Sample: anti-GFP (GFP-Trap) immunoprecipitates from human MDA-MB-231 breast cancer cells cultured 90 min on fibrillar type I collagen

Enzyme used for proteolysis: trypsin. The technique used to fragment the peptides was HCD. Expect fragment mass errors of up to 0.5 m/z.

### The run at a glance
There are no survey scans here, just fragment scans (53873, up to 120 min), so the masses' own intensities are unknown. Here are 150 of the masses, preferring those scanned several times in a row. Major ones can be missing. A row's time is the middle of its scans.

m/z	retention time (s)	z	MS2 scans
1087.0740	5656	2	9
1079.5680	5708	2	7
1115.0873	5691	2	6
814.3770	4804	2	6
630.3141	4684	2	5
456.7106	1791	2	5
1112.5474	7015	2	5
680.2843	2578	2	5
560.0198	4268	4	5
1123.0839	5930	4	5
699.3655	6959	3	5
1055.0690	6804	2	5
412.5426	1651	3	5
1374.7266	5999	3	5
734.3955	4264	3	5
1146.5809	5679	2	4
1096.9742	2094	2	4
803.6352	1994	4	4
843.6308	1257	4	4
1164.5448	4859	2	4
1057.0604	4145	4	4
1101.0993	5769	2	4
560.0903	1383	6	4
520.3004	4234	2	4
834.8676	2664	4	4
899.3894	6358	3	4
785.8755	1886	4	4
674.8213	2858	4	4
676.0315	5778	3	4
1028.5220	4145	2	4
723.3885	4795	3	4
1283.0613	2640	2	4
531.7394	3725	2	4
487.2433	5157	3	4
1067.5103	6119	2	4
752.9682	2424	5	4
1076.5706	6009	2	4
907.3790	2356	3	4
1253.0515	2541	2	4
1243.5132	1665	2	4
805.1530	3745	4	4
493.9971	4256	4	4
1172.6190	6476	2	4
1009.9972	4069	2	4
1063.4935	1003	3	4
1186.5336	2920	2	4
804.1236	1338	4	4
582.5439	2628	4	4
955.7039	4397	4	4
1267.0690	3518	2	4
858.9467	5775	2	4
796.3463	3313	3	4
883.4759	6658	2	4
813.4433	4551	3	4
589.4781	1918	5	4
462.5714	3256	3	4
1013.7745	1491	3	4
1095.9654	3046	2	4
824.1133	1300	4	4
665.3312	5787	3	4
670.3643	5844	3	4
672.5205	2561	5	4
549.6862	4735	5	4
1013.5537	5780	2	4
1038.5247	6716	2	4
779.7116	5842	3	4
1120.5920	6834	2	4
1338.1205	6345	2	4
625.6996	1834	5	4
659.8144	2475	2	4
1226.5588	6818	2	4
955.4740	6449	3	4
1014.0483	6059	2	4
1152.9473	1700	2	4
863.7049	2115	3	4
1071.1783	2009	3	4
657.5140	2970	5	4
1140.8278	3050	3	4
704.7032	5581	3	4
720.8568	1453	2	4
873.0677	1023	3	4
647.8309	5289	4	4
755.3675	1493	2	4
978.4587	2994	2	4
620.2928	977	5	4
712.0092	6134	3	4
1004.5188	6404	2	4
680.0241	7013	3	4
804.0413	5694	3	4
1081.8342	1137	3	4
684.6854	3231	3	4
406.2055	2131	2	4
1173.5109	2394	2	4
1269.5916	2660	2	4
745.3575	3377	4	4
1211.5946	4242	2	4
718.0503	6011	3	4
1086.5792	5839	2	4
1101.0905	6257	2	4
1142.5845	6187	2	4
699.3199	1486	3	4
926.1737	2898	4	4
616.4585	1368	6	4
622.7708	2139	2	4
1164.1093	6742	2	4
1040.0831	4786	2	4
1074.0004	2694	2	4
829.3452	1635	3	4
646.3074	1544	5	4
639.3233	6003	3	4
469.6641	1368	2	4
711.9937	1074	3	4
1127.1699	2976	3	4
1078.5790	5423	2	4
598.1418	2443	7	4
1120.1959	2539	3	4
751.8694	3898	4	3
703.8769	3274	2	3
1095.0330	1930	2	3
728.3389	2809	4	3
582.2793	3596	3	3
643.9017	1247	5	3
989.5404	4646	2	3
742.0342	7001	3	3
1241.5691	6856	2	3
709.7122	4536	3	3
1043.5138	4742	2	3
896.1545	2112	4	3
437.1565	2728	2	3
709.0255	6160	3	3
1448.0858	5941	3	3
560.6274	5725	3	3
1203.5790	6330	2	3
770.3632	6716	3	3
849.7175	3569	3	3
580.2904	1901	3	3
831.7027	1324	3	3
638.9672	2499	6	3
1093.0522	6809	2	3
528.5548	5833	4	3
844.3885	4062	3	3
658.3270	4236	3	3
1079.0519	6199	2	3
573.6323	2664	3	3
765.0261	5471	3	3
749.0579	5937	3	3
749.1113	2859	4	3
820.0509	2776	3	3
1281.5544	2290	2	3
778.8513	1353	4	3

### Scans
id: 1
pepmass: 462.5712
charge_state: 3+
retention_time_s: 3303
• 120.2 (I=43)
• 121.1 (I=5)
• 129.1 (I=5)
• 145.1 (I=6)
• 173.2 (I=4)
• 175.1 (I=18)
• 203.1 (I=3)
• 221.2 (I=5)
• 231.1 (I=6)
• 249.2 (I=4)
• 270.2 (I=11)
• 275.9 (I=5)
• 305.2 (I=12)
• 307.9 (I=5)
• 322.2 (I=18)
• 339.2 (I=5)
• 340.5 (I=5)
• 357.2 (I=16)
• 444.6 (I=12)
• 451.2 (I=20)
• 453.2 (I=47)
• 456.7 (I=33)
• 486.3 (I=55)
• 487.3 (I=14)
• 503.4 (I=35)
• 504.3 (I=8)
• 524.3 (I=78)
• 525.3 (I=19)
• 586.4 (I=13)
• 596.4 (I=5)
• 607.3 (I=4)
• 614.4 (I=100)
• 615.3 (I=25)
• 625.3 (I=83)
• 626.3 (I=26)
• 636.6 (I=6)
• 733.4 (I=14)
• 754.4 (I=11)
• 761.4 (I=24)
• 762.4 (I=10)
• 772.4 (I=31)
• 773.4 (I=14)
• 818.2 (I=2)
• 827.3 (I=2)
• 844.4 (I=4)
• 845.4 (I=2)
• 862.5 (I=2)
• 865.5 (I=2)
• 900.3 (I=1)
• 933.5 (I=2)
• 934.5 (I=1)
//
First choice: RISEQFTAMFR
Probability correct: 0.99
Protein: Tubulin beta chain (TUBB, P07437) (or a close relative)
Fragment matches: 120.2 immonium F; 129.1 a1+; 175.1 y1+; 270.2 b2+; 305.2 y2-NH3+; 307.9 b5++; 322.2 y2+; 339.2 b3-H2O+; 357.2 b3+; 451.2 y7++; 453.2 y3+; 456.7 precursor-H2O+++; 486.3 b4+; 487.3 b4+ 13C; 524.3 y4+; 525.3 y4+ 13C; 586.4 a5+; 596.4 b5-H2O+; 607.3 y5-H2O+; 614.4 b5+; 625.3 y5+; 626.3 y5+ 13C; 754.4 y6-H2O+; 761.4 b6+; 762.4 b6+ 13C; 772.4 y6+; 773.4 y6+ 13C; 844.4 b7-H2O+; 862.5 b7+; 933.5 b8+; 934.5 b8+ 13C

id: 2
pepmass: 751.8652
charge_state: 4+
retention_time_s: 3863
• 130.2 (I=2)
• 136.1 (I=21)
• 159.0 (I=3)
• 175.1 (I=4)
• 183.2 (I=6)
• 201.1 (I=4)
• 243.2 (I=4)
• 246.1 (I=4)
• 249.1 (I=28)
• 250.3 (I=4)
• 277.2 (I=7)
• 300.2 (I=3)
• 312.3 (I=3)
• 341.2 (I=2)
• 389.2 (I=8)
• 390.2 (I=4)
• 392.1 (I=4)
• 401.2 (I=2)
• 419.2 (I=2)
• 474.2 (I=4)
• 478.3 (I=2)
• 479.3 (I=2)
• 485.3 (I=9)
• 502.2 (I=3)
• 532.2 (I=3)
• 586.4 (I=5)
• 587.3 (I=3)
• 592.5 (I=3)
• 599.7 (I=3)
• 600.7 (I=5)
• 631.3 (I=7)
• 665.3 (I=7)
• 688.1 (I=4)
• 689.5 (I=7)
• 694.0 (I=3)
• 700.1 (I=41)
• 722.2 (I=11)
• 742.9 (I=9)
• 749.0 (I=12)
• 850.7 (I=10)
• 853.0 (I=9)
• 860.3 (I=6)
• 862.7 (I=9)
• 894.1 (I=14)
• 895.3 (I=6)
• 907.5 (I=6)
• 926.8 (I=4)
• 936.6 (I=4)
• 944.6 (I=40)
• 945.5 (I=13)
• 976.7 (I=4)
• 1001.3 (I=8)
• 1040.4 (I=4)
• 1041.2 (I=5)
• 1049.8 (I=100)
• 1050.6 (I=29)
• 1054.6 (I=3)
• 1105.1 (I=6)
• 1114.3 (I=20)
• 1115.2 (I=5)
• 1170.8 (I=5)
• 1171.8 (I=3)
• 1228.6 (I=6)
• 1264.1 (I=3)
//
First choice: YIDSADLEPITSQEEPVRYHEAWQK
Probability correct: 0.99
Protein: CTP synthase 1 (CTPS1, P17812)
Fragment matches: 130.2 y1-NH3+; 136.1 immonium Y; 159.0 immonium W; 249.1 a2+; 277.2 b2+; 392.1 b3+; 479.3 b4+; 665.3 b6+; 700.1 y17+++; 722.2 y11++; 850.7 y13++; 894.1 y14++; 907.5 b8+; 944.6 y15++ or b17++; 1001.3 y16++; 1049.8 y17++; 1114.3 y18++; 1170.8 y19++

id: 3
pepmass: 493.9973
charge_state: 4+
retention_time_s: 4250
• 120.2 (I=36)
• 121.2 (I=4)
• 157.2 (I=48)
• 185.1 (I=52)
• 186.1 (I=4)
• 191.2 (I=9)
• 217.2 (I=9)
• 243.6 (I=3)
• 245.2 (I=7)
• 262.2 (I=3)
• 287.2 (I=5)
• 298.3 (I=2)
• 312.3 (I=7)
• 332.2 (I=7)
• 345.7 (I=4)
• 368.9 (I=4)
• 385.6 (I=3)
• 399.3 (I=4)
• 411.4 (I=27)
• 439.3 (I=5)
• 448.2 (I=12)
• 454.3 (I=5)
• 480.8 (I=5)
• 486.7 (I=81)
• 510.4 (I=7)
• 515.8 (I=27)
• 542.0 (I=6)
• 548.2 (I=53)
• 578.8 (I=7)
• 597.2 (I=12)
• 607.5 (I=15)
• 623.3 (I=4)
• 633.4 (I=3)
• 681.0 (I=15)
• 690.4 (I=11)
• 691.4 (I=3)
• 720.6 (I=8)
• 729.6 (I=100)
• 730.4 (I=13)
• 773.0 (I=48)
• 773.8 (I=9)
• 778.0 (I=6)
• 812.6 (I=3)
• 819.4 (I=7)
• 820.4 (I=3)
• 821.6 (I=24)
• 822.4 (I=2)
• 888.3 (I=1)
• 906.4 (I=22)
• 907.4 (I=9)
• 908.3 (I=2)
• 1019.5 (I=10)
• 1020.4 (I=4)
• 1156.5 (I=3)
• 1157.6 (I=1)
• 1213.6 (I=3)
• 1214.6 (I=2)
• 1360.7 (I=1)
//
First choice: LAFPSPFGHLSEGFSHSR
Probability correct: 0.99
Protein: Sequestosome-1 (SQSTM1, Q13501)
Fragment matches: 120.2 immonium F; 157.2 a2+ or y1-H2O+; 185.1 b2+; 243.6 y4++; 245.2 y2-NH3+; 262.2 y2+; 332.2 b3+; 345.7 y6++; 399.3 y3+; 411.4 b4-H2O+; 486.7 y13+++; 510.4 y9++; 515.8 y14+++; 548.2 y15+++; 578.8 y10++; 597.2 y16+++; 607.5 y11++; 633.4 y5+; 681.0 y12++; 690.4 y6+; 691.4 y6+ 13C; 720.6 y13-H2O++; 729.6 y13++; 773.0 y14++; 819.4 y7+; 820.4 y7+ 13C; 821.6 y15++; 906.4 y8+; 907.4 y8+ 13C; 1019.5 y9+; 1020.4 y9+ 13C; 1156.5 y10+; 1157.6 y10+ 13C; 1213.6 y11+; 1214.6 y11+ 13C; 1360.7 y12+

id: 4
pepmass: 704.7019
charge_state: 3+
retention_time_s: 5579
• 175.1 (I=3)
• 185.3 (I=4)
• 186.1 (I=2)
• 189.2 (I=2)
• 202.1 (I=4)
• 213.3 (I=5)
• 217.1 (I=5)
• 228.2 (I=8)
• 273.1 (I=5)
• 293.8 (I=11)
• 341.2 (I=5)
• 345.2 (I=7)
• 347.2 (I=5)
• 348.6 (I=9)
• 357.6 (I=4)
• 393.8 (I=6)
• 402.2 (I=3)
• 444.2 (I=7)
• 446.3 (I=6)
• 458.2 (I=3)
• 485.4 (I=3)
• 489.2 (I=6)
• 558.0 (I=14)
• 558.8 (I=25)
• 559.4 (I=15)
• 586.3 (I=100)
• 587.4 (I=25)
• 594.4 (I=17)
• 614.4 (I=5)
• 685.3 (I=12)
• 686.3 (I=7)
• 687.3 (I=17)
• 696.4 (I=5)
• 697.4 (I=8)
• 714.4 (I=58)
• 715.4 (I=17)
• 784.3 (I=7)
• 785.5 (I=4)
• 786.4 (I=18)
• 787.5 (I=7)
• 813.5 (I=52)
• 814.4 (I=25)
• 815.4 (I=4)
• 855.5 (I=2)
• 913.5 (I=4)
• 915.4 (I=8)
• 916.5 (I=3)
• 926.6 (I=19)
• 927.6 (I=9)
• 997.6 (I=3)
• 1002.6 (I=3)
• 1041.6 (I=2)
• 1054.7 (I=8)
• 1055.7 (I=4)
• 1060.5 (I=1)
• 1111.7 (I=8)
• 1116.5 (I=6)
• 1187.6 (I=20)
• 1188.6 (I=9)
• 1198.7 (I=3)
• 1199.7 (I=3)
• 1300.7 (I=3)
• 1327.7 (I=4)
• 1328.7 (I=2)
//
First choice: VGPSAMRLEDEAAAQALIGGR
Probability correct: 0.90
Protein: Protein disulfide-isomerase A2 (PDIA2, Q13087)
Fragment matches: 175.1 y1+; 293.8 y6++; 341.2 b4+; 402.2 y4+; 586.3 y6+; 587.4 y6+ 13C; 696.4 y7-H2O+; 697.4 y7-NH3+; 714.4 y7+; 715.4 y7+ 13C; 913.5 a9+; 1300.7 y13+; 1327.7 b13+; 1328.7 b13+ 13C

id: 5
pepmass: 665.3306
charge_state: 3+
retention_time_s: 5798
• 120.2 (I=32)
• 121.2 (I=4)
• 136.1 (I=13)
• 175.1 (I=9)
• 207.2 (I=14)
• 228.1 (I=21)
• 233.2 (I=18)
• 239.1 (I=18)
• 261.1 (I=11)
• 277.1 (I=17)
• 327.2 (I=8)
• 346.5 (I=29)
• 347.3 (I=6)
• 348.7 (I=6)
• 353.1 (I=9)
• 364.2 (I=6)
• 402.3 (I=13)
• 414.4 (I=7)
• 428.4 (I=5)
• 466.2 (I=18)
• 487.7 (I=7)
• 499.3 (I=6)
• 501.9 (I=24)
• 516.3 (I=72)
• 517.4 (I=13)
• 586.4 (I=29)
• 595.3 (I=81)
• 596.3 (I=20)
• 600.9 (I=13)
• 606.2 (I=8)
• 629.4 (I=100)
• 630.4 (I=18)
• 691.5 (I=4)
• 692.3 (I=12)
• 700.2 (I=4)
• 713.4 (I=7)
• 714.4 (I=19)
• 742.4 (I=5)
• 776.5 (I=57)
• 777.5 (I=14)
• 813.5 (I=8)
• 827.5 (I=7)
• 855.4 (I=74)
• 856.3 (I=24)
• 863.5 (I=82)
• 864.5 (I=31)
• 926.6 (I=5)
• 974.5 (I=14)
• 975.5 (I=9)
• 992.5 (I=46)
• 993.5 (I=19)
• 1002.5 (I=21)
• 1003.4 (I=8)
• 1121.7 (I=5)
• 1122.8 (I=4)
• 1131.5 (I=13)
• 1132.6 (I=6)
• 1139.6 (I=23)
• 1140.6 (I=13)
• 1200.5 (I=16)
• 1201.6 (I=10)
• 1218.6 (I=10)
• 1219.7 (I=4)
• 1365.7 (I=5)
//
First choice: THNLEPYFESFINNLR
Probability correct: 0.99
Protein: Keratin, type II cytoskeletal 1 (KRT1, P04264) (or a close relative), a common contaminant
Fragment matches: 120.2 immonium F; 136.1 immonium Y; 175.1 y1+; 239.1 b2+; 353.1 b3+; 402.3 y3+; 428.4 b7++; 466.2 b4+; 499.3 y4-NH3+; 501.9 b8++; 516.3 y4+; 517.4 y4+ 13C; 595.3 b5+; 596.3 b5+ 13C; 600.9 b10-H2O++; 629.4 y5+; 630.4 y5+ 13C; 691.5 y11-H2O++; 692.3 b6+; 700.2 y11++; 776.5 y6+; 777.5 y6+ 13C; 855.4 b7+; 856.3 b7+ 13C; 863.5 y7+; 864.5 y7+ 13C; 974.5 y8-H2O+ or a8+; 992.5 y8+; 993.5 y8+ 13C; 1002.5 b8+; 1003.4 b8+ 13C; 1121.7 y9-H2O+; 1131.5 b9+; 1132.6 b9+ 13C; 1139.6 y9+; 1140.6 y9+ 13C; 1200.5 b10-H2O+; 1201.6 b10-H2O+ 13C; 1218.6 b10+; 1219.7 b10+ 13C; 1365.7 b11+

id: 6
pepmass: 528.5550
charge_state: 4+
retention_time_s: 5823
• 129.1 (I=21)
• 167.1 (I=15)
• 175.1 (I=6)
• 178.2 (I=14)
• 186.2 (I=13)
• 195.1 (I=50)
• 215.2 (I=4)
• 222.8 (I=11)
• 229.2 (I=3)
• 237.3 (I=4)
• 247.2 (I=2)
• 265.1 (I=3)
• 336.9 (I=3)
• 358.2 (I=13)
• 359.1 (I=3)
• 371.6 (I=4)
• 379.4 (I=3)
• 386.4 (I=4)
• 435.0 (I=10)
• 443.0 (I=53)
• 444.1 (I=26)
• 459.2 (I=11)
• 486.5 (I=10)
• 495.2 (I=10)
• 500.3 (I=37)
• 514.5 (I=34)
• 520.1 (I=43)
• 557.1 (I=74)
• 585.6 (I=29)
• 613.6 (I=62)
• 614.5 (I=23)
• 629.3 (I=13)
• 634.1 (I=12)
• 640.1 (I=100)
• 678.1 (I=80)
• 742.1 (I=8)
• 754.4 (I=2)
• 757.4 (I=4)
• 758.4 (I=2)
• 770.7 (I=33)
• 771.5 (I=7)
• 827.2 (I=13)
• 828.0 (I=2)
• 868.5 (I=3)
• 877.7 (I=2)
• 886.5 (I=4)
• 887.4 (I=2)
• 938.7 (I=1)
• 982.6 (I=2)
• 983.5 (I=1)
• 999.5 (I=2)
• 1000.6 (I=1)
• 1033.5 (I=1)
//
First choice: GHYTIGKEIIDLVLDRIR
Probability correct: 0.99
Protein: Tubulin alpha-1A chain (TUBA1A, Q71U36) (or a close relative)
Fragment matches: 167.1 a2+; 175.1 y1+; 195.1 b2+; 222.8 y3++; 336.9 y5++; 358.2 b3+; 359.1 b3+ 13C; 379.4 b7++; 386.4 y6++; 443.0 y7++; 459.2 b4+; 495.2 y12+++; 500.3 b9++; 557.1 y9++ or b10++; 585.6 y15+++; 613.6 y10++; 629.3 b6+; 640.1 y16+++; 678.1 y11++; 742.1 y12++; 757.4 b7+; 770.7 y13++; 827.2 y14++; 886.5 b8+; 887.4 b8+ 13C

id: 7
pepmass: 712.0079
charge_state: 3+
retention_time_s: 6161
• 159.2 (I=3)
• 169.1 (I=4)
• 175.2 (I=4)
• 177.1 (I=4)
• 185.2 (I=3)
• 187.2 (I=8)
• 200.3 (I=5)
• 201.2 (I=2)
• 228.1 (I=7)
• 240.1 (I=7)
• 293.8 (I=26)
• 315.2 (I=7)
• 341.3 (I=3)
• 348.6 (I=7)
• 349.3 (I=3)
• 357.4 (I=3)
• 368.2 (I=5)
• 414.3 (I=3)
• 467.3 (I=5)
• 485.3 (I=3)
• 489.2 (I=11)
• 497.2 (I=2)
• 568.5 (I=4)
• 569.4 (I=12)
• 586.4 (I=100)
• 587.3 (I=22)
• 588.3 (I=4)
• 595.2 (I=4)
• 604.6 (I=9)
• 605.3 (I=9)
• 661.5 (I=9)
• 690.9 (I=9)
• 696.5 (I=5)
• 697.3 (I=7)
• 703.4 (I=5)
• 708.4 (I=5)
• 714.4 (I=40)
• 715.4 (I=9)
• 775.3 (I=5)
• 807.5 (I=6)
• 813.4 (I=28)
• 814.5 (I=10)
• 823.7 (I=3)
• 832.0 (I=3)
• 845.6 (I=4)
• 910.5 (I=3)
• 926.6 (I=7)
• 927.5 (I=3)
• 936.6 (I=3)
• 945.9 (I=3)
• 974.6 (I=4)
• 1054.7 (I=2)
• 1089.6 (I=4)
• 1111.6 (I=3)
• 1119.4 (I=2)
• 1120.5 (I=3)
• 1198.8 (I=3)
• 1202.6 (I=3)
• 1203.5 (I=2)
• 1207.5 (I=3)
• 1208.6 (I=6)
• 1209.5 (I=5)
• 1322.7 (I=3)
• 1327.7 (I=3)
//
First choice: VEDGPSEFALYIVHESGER
Probability correct: 0.90
Protein: Ras association domain-containing protein 4 (RASSF4, Q9H2L5)
Fragment matches: 175.2 y1+; 604.6 b11++; 661.5 b12++; 714.4 y6+ or b7+; 813.4 y7+; 814.5 y7+ 13C; 926.6 y8+; 927.5 y8+ 13C; 1089.6 y9+; 1208.6 b11+; 1209.5 b11+ 13C

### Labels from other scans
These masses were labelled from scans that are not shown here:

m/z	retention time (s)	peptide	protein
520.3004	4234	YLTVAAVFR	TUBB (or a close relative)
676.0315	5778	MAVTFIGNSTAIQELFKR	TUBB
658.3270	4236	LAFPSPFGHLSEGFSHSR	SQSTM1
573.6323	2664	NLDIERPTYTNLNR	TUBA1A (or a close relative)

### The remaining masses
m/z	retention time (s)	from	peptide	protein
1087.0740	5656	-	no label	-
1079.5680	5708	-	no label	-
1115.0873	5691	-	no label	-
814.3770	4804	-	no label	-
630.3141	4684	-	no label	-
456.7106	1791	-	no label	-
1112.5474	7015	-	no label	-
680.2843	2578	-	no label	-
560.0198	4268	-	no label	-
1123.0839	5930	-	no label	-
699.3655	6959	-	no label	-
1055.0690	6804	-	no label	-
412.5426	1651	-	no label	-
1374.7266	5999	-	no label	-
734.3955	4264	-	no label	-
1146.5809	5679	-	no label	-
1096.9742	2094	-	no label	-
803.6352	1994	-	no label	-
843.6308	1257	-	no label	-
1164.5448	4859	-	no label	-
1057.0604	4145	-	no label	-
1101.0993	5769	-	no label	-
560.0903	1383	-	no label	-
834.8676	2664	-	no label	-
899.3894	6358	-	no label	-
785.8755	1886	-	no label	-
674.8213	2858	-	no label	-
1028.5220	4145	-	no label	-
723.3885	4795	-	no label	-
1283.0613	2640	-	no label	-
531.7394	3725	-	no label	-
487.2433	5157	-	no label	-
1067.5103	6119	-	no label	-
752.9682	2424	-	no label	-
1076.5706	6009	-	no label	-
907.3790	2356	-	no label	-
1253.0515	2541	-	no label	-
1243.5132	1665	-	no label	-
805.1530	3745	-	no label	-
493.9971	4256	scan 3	LAFPSPFGHLSEGFSHSR	SQSTM1
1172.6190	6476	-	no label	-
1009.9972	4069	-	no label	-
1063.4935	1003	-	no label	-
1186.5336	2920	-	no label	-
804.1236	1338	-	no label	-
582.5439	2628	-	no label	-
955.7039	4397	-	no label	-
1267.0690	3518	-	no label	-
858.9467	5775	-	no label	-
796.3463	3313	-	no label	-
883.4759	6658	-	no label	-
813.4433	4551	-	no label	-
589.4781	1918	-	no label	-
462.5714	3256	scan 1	RISEQFTAMFR	TUBB (or a close relative)
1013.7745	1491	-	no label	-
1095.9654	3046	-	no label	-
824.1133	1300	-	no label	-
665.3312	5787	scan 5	THNLEPYFESFINNLR	KRT1 (or a close relative), a contaminant
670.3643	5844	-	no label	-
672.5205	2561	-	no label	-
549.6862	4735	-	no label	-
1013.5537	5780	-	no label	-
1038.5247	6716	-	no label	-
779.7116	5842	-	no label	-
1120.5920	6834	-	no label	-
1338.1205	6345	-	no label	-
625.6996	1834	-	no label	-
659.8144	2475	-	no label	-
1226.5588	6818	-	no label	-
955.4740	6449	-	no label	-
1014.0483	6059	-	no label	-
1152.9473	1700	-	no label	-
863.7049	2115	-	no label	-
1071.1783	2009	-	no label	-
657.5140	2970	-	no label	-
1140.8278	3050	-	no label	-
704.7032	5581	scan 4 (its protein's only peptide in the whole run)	VGPSAMRLEDEAAAQALIGGR	PDIA2 (rests on one peptide)
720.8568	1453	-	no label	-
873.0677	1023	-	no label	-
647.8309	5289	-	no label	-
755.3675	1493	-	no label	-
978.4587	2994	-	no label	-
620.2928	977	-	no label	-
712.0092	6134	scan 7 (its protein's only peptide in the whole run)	VEDGPSEFALYIVHESGER	RASSF4 (rests on one peptide)
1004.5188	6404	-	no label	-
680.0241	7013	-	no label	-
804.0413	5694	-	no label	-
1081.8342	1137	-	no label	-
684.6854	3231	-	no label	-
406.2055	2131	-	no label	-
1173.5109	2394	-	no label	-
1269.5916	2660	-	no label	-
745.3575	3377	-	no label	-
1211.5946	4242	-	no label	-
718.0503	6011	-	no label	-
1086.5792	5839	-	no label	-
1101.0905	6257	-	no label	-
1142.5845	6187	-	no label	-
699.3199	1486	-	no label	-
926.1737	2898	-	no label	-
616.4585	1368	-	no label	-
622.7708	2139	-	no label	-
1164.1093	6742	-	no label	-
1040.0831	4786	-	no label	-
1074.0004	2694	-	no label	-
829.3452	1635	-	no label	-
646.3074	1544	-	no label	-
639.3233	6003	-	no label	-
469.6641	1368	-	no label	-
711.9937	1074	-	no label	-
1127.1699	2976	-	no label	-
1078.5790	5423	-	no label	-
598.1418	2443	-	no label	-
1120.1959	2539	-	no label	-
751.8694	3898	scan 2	YIDSADLEPITSQEEPVRYHEAWQK	CTPS1
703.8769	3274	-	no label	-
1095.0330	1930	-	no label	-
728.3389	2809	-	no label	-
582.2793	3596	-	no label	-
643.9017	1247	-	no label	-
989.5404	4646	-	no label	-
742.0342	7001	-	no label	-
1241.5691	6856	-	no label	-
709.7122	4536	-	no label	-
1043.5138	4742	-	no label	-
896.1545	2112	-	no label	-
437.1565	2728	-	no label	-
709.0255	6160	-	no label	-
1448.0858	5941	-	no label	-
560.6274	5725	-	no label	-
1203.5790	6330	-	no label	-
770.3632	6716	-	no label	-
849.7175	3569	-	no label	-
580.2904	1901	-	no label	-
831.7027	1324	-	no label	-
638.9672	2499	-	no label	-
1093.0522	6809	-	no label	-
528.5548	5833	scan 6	GHYTIGKEIIDLVLDRIR	TUBA1A (or a close relative)
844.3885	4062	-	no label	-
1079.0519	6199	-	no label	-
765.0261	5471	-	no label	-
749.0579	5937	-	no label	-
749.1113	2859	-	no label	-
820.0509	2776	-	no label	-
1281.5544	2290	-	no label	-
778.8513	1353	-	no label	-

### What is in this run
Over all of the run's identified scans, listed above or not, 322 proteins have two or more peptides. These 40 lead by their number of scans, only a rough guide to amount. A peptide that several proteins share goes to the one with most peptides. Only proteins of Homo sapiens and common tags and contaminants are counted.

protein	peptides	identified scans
Tubulin beta chain (TUBB, P07437)	37	263
Tubulin alpha-1A chain (TUBA1A, Q71U36) (or a close relative)	23	95
Multifunctional protein CAD (CAD, P27708)	57	73
Keratin, type I cytoskeletal 9 (KRT9, P35527), a common contaminant	27	72
Golgin subfamily A member 4 (GOLGA4, Q13439)	57	67
Keratin, type II cytoskeletal 1 (KRT1, P04264), a common contaminant	32	67
Elongation factor 1-alpha 1 (EEF1A1, P68104) (or a close relative)	22	59
E3 ubiquitin-protein ligase UBR4 (UBR4, Q5T4S7)	36	44
Tubulin beta-4B chain (TUBB4B, P68371)	9	41
Keratin, type I cytoskeletal 10 (KRT10, P13645), a common contaminant	19	39
Stress-70 protein, mitochondrial (HSPA9, P38646)	20	31
Keratin, type II cytoskeletal 2 epidermal (KRT2, P35908), a common contaminant	21	30
Heat shock cognate 71 kDa protein (HSPA8, P11142)	22	29
Tubulin beta-6 chain (TUBB6, Q9BUF5)	19	29
Keratin, type I cytoskeletal 16 (KRT16, P08779), a common contaminant	16	28
ADP/ATP translocase 2 (SLC25A5, P05141)	14	24
Neuroblast differentiation-associated protein AHNAK (AHNAK, Q09666)	18	21
Sulfide:quinone oxidoreductase, mitochondrial (SQOR, Q9Y6N5)	16	20
Solute carrier family 25 member 3 (SLC25A3, Q00325)	12	20
Cytoplasmic dynein 1 heavy chain 1 (DYNC1H1, Q14204)	19	19
Elongation factor 2 (EEF2, P13639)	11	19
Keratin, type II cytoskeletal 6C (KRT6C, P48668) (or a close relative), a common contaminant	13	18
Endoplasmic reticulum resident protein 44 (ERP44, Q9BS26)	12	18
Sequestosome-1 (SQSTM1, Q13501)	8	18
Probable ATP-dependent RNA helicase DDX46 (DDX46, Q7L014)	17	17
RNA-binding protein 39 (RBM39, Q14498)	15	17
Putative RNA-binding protein Luc7-like 2 (LUC7L2, Q9Y383)	10	16
Coatomer subunit alpha (COPA, P53621)	15	15
Mitochondrial 2-oxoglutarate/malate carrier protein (SLC25A11, Q02978)	11	15
Hexokinase-2 (HK2, P52789)	12	14
Dolichol-phosphate mannosyltransferase subunit 1 (DPM1, O60762)	11	14
Heat shock protein HSP 90-beta (HSP90AB1, P08238)	10	14
Translocon-associated protein subunit delta (SSR4, P51571)	9	14
DNA-dependent protein kinase catalytic subunit (PRKDC, P78527)	12	13
60 kDa heat shock protein, mitochondrial (HSPD1, P10809)	11	13
Unconventional myosin-Ic (MYO1C, O00159)	11	13
Electrogenic aspartate/glutamate antiporter SLC25A13, mitochondrial (SLC25A13, Q9UJS0)	10	13
Heterogeneous nuclear ribonucleoprotein H (HNRNPH1, P31943)	9	13
Keratin, type I cytoskeletal 14 (KRT14, P02533), a common contaminant	9	13
DnaJ homolog subfamily A member 1 (DNAJA1, P31689)	8	13